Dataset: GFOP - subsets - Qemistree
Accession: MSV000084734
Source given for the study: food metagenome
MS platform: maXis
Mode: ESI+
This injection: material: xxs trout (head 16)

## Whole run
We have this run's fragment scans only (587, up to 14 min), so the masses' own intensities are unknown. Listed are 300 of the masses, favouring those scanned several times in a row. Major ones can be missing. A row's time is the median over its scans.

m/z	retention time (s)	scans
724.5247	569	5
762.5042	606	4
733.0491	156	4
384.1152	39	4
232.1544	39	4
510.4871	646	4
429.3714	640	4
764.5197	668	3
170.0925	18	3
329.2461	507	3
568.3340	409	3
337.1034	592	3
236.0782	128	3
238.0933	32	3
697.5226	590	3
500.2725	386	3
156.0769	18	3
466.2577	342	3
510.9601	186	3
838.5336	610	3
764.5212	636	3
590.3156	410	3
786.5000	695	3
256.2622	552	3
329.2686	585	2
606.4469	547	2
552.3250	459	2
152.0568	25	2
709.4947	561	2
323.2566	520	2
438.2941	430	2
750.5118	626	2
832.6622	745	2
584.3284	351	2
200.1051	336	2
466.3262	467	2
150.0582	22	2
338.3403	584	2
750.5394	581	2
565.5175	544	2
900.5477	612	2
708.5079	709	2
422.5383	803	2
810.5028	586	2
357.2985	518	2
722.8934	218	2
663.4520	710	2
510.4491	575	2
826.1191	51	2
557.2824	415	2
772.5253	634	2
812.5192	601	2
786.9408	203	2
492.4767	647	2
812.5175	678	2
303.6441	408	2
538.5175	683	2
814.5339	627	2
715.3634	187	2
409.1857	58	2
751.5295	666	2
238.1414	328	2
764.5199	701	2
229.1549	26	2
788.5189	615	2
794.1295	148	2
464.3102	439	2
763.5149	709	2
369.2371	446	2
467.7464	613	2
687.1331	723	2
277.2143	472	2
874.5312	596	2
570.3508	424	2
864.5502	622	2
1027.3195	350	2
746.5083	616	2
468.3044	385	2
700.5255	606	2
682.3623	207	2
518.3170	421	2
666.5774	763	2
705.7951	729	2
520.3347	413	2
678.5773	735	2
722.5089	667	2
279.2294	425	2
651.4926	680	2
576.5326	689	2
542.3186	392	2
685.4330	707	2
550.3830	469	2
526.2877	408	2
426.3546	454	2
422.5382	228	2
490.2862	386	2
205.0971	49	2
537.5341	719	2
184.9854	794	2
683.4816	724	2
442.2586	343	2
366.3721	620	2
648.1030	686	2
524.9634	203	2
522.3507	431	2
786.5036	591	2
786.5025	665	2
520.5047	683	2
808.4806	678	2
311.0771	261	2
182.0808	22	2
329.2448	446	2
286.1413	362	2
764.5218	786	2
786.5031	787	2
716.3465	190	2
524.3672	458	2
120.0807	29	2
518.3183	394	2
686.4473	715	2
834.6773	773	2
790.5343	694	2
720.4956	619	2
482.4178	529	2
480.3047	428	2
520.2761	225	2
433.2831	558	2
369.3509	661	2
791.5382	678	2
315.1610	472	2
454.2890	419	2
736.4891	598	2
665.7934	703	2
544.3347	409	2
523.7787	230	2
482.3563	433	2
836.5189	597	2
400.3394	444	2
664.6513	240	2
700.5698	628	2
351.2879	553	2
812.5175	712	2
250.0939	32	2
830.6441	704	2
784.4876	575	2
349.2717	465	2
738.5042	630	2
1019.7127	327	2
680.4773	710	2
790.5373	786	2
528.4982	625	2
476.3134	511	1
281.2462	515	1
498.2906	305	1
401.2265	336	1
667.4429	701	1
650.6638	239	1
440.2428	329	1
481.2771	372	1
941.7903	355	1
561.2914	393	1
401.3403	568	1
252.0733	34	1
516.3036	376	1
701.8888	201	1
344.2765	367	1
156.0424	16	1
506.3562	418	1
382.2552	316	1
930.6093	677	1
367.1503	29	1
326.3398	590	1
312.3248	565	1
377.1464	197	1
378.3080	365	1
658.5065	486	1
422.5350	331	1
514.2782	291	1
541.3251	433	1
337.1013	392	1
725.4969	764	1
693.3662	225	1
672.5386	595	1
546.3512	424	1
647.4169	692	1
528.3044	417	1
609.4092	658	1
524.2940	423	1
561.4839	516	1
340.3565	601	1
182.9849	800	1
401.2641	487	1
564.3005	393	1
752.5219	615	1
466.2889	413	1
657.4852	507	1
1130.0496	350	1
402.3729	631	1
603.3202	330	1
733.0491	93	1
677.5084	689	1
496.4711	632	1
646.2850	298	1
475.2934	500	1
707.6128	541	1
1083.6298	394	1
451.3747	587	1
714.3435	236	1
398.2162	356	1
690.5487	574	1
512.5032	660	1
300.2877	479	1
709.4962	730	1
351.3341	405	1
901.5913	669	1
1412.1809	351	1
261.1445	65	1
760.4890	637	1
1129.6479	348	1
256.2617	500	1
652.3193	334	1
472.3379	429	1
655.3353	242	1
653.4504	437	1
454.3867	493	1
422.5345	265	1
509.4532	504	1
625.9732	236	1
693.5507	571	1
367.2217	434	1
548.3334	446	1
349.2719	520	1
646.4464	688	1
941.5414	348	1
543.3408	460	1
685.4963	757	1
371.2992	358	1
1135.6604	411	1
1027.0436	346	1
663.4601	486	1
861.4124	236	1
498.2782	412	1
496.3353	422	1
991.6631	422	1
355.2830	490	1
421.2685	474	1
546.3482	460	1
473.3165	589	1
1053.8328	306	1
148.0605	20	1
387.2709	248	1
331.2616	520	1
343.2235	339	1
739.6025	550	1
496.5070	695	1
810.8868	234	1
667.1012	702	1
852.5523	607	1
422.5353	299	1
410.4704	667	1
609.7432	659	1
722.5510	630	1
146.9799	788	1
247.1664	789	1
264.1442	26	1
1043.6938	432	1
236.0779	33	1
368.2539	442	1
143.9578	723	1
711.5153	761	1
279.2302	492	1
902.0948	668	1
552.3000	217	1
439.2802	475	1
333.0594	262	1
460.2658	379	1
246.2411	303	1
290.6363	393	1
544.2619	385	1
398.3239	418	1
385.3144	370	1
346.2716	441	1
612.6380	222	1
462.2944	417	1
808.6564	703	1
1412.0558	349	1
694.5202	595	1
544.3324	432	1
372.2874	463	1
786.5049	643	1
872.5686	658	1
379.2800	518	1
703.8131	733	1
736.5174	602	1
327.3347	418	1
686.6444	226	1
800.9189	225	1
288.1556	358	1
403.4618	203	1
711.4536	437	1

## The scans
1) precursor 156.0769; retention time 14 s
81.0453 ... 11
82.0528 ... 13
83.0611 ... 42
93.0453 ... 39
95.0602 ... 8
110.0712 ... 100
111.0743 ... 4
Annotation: Putatively histidine (C6H9N3O2, [M+H]+): NC(Cc1cnc[nH]1)C(=O)O. (Organic acids and derivatives / Carboxylic acids and derivatives)

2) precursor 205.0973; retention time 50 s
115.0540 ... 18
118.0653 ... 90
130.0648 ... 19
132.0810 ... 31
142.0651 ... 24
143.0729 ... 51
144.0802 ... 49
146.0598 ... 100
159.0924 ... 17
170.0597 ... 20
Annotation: Neutral formula C11H12N2O2 ([M+H]+); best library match Tryptophan, SMILES C(N)(Cc1c[nH]c2ccccc12)C(=O)O. Class: Indoles and derivatives.

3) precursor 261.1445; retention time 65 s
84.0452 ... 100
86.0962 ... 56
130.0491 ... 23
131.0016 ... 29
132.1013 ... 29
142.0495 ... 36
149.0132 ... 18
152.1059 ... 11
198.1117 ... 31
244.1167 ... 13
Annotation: Mass differences fit NH3 to 244.1167, C5H7NO3 to 132.1013. [M+H]+ of C11H20N2O5; probably gamma-Glutamylleucine, CC(C)CC(NC(=O)CCC(N)C(=O)O)C(=O)O or a near isomer. Confidence 0.90. Likely class: Carboxylic acids and derivatives.
Candidates for C11H20N2O5 [M+H]+, with the chance of each: gamma-Glutamylleucine, CC(C)CC(NC(=O)CCC(N)C(=O)O)C(=O)O 0.47; gamma-Glu-Ile, CCC(C)C(NC(=O)CCC(N)C(=O)O)C(=O)O 0.05; CC(C)CC(NC(CCC(N)=O)C(=O)O)C(=O)O 0.04; Glu-Leu, CC(C)CC(NC(=O)C(N)CCC(=O)O)C(=O)O 0.03; other 0.41

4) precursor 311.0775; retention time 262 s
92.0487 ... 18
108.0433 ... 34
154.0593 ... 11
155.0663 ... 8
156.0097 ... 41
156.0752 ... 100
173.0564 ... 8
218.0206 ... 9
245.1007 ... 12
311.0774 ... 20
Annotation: [M+H]+ of C12H14N4O4S, probably Sulfadimethoxine, COc1cc(NS(=O)(=O)c2ccc(N)cc2)nc(OC)n1. Confidence 0.79. Likely class: Benzene and substituted derivatives.
Candidates for C12H14N4O4S [M+H]+, with the chance of each: Sulfadimethoxine, COc1cc(NS(=O)(=O)c2ccc(N)cc2)nc(OC)n1 0.79; sulphamoprine, COc1cc(OC)nc(NS(=O)(=O)c2ccc(N)cc2)n1 0.09; Sulfadoxine, COc1ncnc(NS(=O)(=O)c2ccc(N)cc2)c1OC 0.05; other 0.07

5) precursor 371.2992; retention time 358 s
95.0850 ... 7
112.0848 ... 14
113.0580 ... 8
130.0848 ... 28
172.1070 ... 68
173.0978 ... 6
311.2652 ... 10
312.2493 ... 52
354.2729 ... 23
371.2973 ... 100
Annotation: Mass differences fit NH3 to 354.2729. [M+H]+ of C19H38N4O3; probably CCCCCCCCCCCC(=O)NC(CCCN=C(N)N)C(=O)OC or a near isomer. Confidence 0.74. Likely class: Carboxylic acids and derivatives.

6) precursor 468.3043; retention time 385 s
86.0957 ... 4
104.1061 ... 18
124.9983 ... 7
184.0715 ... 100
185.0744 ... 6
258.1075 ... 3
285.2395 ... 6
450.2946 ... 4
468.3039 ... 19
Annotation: LPC 14:0, C22H46NO7P, [M+H]+; lysophosphatidylcholine by its class-specific fragments.

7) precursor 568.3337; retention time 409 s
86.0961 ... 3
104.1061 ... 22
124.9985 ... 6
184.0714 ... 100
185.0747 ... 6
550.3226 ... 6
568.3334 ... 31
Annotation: lysophosphatidylcholine; LPC 22:6; C30H50NO7P; [M+H]+. The chain is known only by its carbons and double bonds.

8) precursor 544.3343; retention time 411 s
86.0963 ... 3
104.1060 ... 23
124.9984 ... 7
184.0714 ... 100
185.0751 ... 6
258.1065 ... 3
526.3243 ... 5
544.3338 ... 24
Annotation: lysophosphatidylcholine; LPC 20:4; C28H50NO7P; [M+H]+. The chain is known only by its carbons and double bonds.

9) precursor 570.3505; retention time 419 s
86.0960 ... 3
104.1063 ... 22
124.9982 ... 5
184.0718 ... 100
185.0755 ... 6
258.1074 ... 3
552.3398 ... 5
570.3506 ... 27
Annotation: LPC 22:5, C30H52NO7P, [M+H]+; lysophosphatidylcholine by its class-specific fragments. Double-bond position and branching are not determined.

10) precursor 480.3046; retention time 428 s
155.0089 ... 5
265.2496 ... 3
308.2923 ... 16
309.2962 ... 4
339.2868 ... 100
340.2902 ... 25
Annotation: Lipid: LPE 18:1 (C23H46NO7P, [M+H]+). Double-bond position and branching are not determined.

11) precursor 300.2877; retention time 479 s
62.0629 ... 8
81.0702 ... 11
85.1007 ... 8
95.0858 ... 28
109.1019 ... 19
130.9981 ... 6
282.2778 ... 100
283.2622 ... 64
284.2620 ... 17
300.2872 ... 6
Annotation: Mass differences fit NH3 to 283.2622, H2O to 282.2778. [M+H]+ of C18H37NO2; probably Palmitoylethanolamide, CCCCCCCCCCCCCCCC(=O)NCCO or a near isomer. Confidence 0.74. Likely class: Organonitrogen compounds.

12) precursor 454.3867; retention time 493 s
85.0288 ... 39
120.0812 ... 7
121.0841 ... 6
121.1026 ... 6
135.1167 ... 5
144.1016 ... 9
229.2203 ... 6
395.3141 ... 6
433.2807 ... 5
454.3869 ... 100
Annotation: [M+H]+ of CAR 20:1, C27H51NO4 (rule-based lipid annotation).

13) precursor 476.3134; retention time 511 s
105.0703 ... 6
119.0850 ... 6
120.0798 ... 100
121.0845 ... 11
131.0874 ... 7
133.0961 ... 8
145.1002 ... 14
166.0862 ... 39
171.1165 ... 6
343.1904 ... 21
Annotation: A weak lead: FA 22:6 amide of phenylalanine, C31H41NO3, [M+H]+. Confidence 0.55.

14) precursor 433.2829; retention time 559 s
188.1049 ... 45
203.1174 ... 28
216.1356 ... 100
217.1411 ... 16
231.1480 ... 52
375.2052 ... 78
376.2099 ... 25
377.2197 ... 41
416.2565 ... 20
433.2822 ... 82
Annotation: Mass differences fit NH3 to 416.2565, C4H8 to 377.2197. [M+H]+ of C28H36N2O2, probably CCOc1ccc2c(c1)C(C)=CC(C)(C)N2c1cc(OCC)cc2c1NC(C)(C)C=C2C. Confidence 0.72. Likely class: Quinolines and derivatives.
Candidates for C28H36N2O2 [M+H]+, with the chance of each: CCOc1ccc2c(c1)C(C)=CC(C)(C)N2c1cc(OCC)cc2c1NC(C)(C)C=C2C 0.72; other 0.28

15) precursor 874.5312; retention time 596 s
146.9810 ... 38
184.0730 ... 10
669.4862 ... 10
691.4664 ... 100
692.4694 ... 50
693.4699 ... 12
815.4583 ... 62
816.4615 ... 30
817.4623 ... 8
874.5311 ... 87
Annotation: [M+Na]+ of PC 42:11, C50H78NO8P. Confidence 0.97.

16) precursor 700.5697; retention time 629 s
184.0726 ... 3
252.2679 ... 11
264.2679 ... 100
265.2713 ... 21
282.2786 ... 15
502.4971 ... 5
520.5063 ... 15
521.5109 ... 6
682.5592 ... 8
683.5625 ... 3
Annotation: Fragments are those of a hexosylceramide. Mass fits HexCer 18:1;O2/16:0, C40H77NO8, as [M+H]+.

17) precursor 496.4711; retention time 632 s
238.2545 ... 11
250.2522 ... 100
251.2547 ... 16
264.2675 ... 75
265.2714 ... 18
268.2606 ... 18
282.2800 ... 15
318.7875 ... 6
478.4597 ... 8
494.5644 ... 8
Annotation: Lipid: Cer 31:1;O2 (C31H61NO3, [M+H]+).

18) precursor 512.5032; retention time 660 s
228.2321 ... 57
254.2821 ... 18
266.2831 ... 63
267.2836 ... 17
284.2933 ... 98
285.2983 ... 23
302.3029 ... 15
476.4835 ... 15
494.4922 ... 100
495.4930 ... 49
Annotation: Level 3: C32H65NO3 | [M+H]+ | Cer 32:0;O2 or isomer. Compound class: ceramide.

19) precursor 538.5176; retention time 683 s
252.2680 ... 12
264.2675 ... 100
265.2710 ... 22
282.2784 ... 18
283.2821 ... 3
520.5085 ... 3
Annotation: Fragments are those of a ceramide. Mass fits Cer 18:1;O2/16:0, C34H67NO3, as [M+H]+.

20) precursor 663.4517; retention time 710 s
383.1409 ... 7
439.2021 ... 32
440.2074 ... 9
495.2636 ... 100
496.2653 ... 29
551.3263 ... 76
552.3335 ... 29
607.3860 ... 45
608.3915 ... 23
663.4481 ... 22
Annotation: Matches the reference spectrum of Tris(2,4-di-tert-butylphenyl)phosphate. Formula C42H63O4P, ion [M+H]+, structure CC(C)(C)c1ccc(OP(=O)(Oc2ccc(C(C)(C)C)cc2C(C)(C)C)Oc2ccc(C(C)(C)C)cc2C(C)(C)C)c(C(C)(C)C)c1. Belongs to Organic phosphoric acids and derivatives.

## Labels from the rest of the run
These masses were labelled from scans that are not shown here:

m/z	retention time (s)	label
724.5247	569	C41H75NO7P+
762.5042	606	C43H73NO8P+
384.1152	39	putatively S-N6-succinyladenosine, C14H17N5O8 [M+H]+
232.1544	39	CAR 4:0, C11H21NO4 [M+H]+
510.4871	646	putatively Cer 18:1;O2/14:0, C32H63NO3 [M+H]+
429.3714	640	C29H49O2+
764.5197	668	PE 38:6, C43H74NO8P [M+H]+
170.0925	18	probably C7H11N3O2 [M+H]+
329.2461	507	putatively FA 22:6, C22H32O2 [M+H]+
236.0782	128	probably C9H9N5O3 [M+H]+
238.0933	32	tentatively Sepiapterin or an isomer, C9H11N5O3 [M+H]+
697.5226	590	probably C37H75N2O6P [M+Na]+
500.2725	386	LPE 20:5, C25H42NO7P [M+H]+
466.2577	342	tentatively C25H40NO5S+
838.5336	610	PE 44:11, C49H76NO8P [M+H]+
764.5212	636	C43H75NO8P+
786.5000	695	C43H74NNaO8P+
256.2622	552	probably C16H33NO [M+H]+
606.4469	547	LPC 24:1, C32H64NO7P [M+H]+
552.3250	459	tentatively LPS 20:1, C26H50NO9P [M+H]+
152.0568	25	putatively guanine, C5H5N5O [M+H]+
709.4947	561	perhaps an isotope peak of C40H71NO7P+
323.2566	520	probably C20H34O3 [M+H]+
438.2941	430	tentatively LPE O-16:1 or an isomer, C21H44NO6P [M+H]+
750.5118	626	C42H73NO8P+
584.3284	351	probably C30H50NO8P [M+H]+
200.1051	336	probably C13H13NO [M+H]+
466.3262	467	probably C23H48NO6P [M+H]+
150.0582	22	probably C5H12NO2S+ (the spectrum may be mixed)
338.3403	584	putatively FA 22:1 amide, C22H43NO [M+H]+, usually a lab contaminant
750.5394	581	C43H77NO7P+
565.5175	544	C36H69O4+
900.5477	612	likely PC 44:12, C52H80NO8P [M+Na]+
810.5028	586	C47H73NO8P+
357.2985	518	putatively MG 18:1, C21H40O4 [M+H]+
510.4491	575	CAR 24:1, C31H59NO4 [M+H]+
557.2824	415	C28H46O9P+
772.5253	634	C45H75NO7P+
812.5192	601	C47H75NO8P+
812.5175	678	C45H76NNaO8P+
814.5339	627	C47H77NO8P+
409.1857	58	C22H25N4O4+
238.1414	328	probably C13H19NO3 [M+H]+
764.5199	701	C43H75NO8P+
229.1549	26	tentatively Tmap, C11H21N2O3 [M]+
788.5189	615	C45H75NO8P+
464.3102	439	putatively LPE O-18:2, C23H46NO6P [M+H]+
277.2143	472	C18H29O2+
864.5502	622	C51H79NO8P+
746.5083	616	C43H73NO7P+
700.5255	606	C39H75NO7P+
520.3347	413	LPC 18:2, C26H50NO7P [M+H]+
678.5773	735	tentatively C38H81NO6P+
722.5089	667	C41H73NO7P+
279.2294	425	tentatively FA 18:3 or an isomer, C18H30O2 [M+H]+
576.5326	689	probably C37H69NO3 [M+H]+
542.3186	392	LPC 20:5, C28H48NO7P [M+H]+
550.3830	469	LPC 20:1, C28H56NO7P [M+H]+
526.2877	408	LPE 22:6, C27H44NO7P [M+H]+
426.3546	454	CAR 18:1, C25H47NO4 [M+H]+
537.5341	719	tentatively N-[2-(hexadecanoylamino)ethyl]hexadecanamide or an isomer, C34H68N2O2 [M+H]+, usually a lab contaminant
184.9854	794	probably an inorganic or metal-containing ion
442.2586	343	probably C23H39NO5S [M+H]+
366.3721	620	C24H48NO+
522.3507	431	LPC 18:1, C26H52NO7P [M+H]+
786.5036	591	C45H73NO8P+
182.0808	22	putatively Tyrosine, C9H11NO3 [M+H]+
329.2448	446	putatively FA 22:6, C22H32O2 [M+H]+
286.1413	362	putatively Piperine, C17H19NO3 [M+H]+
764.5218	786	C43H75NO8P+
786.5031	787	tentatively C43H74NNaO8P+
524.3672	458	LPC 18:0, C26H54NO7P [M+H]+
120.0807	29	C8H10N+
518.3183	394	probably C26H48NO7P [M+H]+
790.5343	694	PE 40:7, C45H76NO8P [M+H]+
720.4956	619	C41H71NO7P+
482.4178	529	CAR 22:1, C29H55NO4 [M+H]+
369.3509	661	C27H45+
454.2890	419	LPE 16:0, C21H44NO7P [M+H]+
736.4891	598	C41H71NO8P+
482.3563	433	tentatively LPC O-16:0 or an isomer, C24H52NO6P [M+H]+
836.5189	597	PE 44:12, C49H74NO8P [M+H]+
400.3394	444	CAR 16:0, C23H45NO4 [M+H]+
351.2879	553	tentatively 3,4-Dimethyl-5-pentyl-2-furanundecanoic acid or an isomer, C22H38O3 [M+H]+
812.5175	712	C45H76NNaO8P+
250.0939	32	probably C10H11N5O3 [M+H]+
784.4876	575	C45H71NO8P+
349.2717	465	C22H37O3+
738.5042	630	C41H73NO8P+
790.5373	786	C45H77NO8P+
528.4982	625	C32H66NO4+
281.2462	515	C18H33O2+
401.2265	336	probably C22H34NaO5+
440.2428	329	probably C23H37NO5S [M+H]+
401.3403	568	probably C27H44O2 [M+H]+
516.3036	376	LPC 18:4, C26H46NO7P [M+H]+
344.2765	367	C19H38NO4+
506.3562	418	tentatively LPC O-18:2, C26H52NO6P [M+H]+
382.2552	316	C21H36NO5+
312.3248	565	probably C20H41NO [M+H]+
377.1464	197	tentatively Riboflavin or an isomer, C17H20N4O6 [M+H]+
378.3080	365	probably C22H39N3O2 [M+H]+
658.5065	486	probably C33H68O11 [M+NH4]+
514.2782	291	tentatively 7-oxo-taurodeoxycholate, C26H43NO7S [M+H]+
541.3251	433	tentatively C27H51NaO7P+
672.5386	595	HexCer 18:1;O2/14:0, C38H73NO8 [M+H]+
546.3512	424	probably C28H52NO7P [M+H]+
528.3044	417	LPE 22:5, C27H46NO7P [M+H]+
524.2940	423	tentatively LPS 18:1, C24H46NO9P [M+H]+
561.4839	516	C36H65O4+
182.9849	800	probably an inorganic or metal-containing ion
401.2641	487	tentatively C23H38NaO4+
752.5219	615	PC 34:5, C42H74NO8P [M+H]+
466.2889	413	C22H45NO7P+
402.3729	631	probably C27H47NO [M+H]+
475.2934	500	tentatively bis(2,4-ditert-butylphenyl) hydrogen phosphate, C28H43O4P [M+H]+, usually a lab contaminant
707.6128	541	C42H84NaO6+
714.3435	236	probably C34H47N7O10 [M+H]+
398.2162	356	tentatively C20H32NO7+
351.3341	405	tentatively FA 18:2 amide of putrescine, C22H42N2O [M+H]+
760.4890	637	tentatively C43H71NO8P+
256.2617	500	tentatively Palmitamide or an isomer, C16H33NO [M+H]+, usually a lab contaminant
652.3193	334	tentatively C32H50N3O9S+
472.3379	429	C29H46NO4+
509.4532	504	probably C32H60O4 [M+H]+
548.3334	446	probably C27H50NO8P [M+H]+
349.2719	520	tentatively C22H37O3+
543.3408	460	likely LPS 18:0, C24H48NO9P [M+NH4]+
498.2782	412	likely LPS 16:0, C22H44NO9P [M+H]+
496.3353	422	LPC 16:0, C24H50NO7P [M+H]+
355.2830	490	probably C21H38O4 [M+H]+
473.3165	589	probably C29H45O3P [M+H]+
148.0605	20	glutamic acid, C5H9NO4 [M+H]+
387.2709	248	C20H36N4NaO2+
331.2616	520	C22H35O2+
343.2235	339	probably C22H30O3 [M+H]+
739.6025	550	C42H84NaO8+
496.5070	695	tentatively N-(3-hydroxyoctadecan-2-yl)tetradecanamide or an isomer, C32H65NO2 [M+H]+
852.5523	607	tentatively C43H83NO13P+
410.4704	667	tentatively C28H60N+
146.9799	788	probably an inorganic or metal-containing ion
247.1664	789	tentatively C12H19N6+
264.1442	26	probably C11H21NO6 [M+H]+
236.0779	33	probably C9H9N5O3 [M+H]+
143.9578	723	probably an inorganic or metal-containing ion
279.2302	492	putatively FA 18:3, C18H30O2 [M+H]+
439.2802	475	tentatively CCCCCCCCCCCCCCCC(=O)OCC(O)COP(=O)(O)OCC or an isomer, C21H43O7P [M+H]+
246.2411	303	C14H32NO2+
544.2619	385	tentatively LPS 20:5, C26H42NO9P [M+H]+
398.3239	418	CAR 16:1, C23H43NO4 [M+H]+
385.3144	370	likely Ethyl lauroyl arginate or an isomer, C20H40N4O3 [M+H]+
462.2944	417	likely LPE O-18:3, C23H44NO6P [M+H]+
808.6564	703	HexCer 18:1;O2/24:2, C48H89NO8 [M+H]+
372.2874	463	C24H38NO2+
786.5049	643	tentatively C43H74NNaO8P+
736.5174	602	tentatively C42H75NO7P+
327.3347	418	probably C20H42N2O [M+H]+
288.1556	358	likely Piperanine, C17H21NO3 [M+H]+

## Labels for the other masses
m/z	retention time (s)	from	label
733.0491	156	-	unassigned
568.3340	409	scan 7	LPC 22:6, C30H50NO7P [M+H]+
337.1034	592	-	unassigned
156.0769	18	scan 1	putatively histidine, C6H9N3O2 [M+H]+
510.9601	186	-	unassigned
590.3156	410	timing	probably [M+Na]+ of the molecule that gives 568.3340 (LPC 22:6)
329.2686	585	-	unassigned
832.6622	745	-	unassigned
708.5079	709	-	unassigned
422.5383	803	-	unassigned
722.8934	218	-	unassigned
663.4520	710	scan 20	putatively Tris(2,4-di-tert-butylphenyl)phosphate, C42H63O4P [M+H]+, usually a lab contaminant
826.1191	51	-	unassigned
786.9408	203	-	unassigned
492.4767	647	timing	probably [M+H-H2O]+ of the molecule that gives 510.4871 (putatively Cer 18:1;O2/14:0)
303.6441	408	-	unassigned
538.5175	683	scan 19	Cer 18:1;O2/16:0, C34H67NO3 [M+H]+
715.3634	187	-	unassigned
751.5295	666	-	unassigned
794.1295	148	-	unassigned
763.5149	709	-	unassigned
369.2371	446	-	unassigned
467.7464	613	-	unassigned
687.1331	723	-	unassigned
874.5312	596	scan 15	PC 42:11, C50H78NO8P [M+Na]+
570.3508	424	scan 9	LPC 22:5, C30H52NO7P [M+H]+
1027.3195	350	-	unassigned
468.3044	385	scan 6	LPC 14:0, C22H46NO7P [M+H]+
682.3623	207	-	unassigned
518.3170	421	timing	probably [M+Na]+ of the molecule that gives 496.3353 (LPC 16:0)
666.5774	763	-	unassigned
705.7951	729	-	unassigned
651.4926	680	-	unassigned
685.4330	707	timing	probably [M+Na]+ of the molecule that gives 663.4520 (putatively Tris(2,4-di-tert-butylphenyl)phosphate), usually a lab contaminant
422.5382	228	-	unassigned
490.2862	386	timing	probably [M+Na]+ of the molecule that gives 468.3044 (LPC 14:0)
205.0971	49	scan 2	putatively Tryptophan, C11H12N2O2 [M+H]+
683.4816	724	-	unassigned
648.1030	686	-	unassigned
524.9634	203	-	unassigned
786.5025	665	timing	probably [M+Na]+ of the molecule that gives 764.5197 (PE 38:6)
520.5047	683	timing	probably [M+H-H2O]+ of the molecule that gives 538.5175 (Cer 18:1;O2/16:0)
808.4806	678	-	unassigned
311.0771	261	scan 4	likely Sulfadimethoxine, C12H14N4O4S [M+H]+, often an added standard
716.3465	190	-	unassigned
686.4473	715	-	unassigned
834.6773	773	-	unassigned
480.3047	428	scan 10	LPE 18:1, C23H46NO7P [M+H]+
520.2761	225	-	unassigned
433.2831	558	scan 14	likely CCOc1ccc2c(c1)C(C)=CC(C)(C)N2c1cc(OCC)cc2c1NC(C)(C)C=C2C, C28H36N2O2 [M+H]+, usually a lab contaminant
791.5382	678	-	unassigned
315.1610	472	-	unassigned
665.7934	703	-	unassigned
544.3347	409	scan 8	LPC 20:4, C28H50NO7P [M+H]+
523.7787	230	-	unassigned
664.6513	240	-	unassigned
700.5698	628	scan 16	HexCer 18:1;O2/16:0, C40H77NO8 [M+H]+
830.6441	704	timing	probably [M+Na]+ of the molecule that gives 808.6564 (HexCer 18:1;O2/24:2)
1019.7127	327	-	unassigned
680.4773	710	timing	probably [M+NH4]+ of the molecule that gives 663.4520 (putatively Tris(2,4-di-tert-butylphenyl)phosphate), usually a lab contaminant
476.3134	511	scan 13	tentatively FA 22:6 amide of phenylalanine, C31H41NO3 [M+H]+
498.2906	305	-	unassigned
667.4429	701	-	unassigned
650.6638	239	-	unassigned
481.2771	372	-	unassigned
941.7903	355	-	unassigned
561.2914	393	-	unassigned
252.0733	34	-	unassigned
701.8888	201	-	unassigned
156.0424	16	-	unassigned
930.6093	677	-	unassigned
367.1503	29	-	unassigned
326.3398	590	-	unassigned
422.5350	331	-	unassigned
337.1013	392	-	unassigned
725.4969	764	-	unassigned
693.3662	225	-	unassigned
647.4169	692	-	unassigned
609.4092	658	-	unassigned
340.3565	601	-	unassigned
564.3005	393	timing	probably [M+Na]+ of the molecule that gives 542.3186 (LPC 20:5)
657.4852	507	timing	probably [2M+H]+ of the molecule that gives 329.2461 (putatively FA 22:6)
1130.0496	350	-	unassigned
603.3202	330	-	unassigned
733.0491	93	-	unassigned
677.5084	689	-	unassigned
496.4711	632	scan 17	Cer 31:1;O2, C31H61NO3 [M+H]+
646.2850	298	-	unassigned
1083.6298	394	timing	probably [2M+H]+ of the molecule that gives 542.3186 (LPC 20:5)
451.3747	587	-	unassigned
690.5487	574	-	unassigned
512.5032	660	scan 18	tentatively Cer 32:0;O2 or an isomer, C32H65NO3 [M+H]+
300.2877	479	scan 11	likely Palmitoylethanolamide or an isomer, C18H37NO2 [M+H]+
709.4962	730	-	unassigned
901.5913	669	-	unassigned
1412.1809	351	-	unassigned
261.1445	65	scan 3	likely gamma-Glutamylleucine or an isomer, C11H20N2O5 [M+H]+
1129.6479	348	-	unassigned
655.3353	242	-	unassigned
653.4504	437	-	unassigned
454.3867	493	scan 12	CAR 20:1, C27H51NO4 [M+H]+
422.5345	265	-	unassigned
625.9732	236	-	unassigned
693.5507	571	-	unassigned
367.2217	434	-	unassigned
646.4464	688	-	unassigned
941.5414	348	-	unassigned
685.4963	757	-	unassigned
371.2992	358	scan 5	likely CCCCCCCCCCCC(=O)NC(CCCN=C(N)N)C(=O)OC or an isomer, C19H38N4O3 [M+H]+
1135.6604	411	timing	probably [2M+H]+ of the molecule that gives 568.3340 (LPC 22:6)
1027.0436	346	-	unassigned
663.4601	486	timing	probably [M+Na]+ of the molecule that gives 658.5065 (C33H68O11)
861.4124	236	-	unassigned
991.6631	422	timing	probably [2M+H]+ of the molecule that gives 496.3353 (LPC 16:0)
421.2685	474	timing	probably [M+H-H2O]+ of the molecule that gives 439.2802 (tentatively CCCCCCCCCCCCCCCC(=O)OCC(O)COP(=O)(O)OCC or an isomer)
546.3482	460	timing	probably [M+Na]+ of the molecule that gives 524.3672 (LPC 18:0)
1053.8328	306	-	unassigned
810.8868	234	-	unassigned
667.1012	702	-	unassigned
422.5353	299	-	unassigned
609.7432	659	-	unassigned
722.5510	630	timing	probably [M+Na]+ of the molecule that gives 700.5698 (HexCer 18:1;O2/16:0)
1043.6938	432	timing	probably [2M+H]+ of the molecule that gives 522.3507 (LPC 18:1)
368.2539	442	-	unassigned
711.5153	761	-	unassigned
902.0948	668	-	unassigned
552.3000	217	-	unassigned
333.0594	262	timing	probably [M+Na]+ of the molecule that gives 311.0771 (likely Sulfadimethoxine), often an added standard
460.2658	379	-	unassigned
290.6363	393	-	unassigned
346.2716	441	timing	probably [M+NH4]+ of the molecule that gives 329.2448 (putatively FA 22:6)
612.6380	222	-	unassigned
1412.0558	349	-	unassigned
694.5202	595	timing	probably [M+Na]+ of the molecule that gives 672.5386 (HexCer 18:1;O2/14:0)
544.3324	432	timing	probably [M+Na]+ of the molecule that gives 522.3507 (LPC 18:1)
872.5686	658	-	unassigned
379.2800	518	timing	probably [M+Na]+ of the molecule that gives 357.2985 (putatively MG 18:1)
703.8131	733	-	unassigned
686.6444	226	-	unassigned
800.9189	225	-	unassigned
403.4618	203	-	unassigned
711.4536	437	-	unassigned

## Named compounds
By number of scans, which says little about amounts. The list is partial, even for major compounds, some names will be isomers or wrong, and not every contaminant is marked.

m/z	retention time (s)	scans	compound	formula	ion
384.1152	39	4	putatively S-N6-succinyladenosine	C14H17N5O8	[M+H]+
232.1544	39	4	CAR 4:0	C11H21NO4	[M+H]+
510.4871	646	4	putatively Cer 18:1;O2/14:0	C32H63NO3	[M+H]+
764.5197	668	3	PE 38:6	C43H74NO8P	[M+H]+
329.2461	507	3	putatively FA 22:6	C22H32O2	[M+H]+
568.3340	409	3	LPC 22:6	C30H50NO7P	[M+H]+
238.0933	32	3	tentatively Sepiapterin or an isomer	C9H11N5O3	[M+H]+
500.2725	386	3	LPE 20:5	C25H42NO7P	[M+H]+
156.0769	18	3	putatively histidine	C6H9N3O2	[M+H]+
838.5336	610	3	PE 44:11	C49H76NO8P	[M+H]+
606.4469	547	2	LPC 24:1	C32H64NO7P	[M+H]+
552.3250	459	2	tentatively LPS 20:1	C26H50NO9P	[M+H]+
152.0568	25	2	putatively guanine	C5H5N5O	[M+H]+
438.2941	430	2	tentatively LPE O-16:1 or an isomer	C21H44NO6P	[M+H]+
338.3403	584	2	putatively FA 22:1 amide, usually a lab contaminant	C22H43NO	[M+H]+
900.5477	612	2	likely PC 44:12	C52H80NO8P	[M+Na]+
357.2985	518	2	putatively MG 18:1	C21H40O4	[M+H]+
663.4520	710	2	putatively Tris(2,4-di-tert-butylphenyl)phosphate, usually a lab contaminant	C42H63O4P	[M+H]+
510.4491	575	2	CAR 24:1	C31H59NO4	[M+H]+
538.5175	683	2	Cer 18:1;O2/16:0	C34H67NO3	[M+H]+
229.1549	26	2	tentatively Tmap	C11H21N2O3	[M]+
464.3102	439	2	putatively LPE O-18:2	C23H46NO6P	[M+H]+
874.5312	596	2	PC 42:11	C50H78NO8P	[M+Na]+
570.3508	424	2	LPC 22:5	C30H52NO7P	[M+H]+
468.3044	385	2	LPC 14:0	C22H46NO7P	[M+H]+
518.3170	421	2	LPC 16:0	C24H50NO7P	probably [M+Na]+
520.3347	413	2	LPC 18:2	C26H50NO7P	[M+H]+
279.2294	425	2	tentatively FA 18:3 or an isomer	C18H30O2	[M+H]+
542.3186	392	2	LPC 20:5	C28H48NO7P	[M+H]+
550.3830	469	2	LPC 20:1	C28H56NO7P	[M+H]+
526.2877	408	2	LPE 22:6	C27H44NO7P	[M+H]+
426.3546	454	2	CAR 18:1	C25H47NO4	[M+H]+
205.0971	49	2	putatively Tryptophan	C11H12N2O2	[M+H]+
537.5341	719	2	tentatively N-[2-(hexadecanoylamino)ethyl]hexadecanamide or an isomer, usually a lab contaminant	C34H68N2O2	[M+H]+
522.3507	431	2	LPC 18:1	C26H52NO7P	[M+H]+
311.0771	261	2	likely Sulfadimethoxine, often an added standard	C12H14N4O4S	[M+H]+
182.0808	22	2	putatively Tyrosine	C9H11NO3	[M+H]+
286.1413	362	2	putatively Piperine	C17H19NO3	[M+H]+
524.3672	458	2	LPC 18:0	C26H54NO7P	[M+H]+
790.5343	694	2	PE 40:7	C45H76NO8P	[M+H]+
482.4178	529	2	CAR 22:1	C29H55NO4	[M+H]+
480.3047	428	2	LPE 18:1	C23H46NO7P	[M+H]+
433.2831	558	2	likely CCOc1ccc2c(c1)C(C)=CC(C)(C)N2c1cc(OCC)cc2c1NC(C)(C)C=C2C, usually a lab contaminant	C28H36N2O2	[M+H]+
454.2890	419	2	LPE 16:0	C21H44NO7P	[M+H]+
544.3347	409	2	LPC 20:4	C28H50NO7P	[M+H]+
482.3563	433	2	tentatively LPC O-16:0 or an isomer	C24H52NO6P	[M+H]+
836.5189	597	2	PE 44:12	C49H74NO8P	[M+H]+
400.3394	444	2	CAR 16:0	C23H45NO4	[M+H]+
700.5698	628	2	HexCer 18:1;O2/16:0	C40H77NO8	[M+H]+
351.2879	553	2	tentatively 3,4-Dimethyl-5-pentyl-2-furanundecanoic acid or an isomer	C22H38O3	[M+H]+
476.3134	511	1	tentatively FA 22:6 amide of phenylalanine	C31H41NO3	[M+H]+
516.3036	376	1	LPC 18:4	C26H46NO7P	[M+H]+
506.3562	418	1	tentatively LPC O-18:2	C26H52NO6P	[M+H]+
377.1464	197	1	tentatively Riboflavin or an isomer	C17H20N4O6	[M+H]+
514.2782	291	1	tentatively 7-oxo-taurodeoxycholate	C26H43NO7S	[M+H]+
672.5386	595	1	HexCer 18:1;O2/14:0	C38H73NO8	[M+H]+
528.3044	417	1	LPE 22:5	C27H46NO7P	[M+H]+
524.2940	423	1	tentatively LPS 18:1	C24H46NO9P	[M+H]+
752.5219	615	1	PC 34:5	C42H74NO8P	[M+H]+
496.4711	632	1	Cer 31:1;O2	C31H61NO3	[M+H]+
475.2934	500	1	tentatively bis(2,4-ditert-butylphenyl) hydrogen phosphate, usually a lab contaminant	C28H43O4P	[M+H]+
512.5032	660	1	tentatively Cer 32:0;O2 or an isomer	C32H65NO3	[M+H]+
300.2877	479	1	likely Palmitoylethanolamide or an isomer	C18H37NO2	[M+H]+
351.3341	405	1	tentatively FA 18:2 amide of putrescine	C22H42N2O	[M+H]+
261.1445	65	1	likely gamma-Glutamylleucine or an isomer	C11H20N2O5	[M+H]+
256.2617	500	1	tentatively Palmitamide or an isomer, usually a lab contaminant	C16H33NO	[M+H]+
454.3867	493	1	CAR 20:1	C27H51NO4	[M+H]+
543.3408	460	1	likely LPS 18:0	C24H48NO9P	[M+NH4]+
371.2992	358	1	likely CCCCCCCCCCCC(=O)NC(CCCN=C(N)N)C(=O)OC or an isomer	C19H38N4O3	[M+H]+
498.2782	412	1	likely LPS 16:0	C22H44NO9P	[M+H]+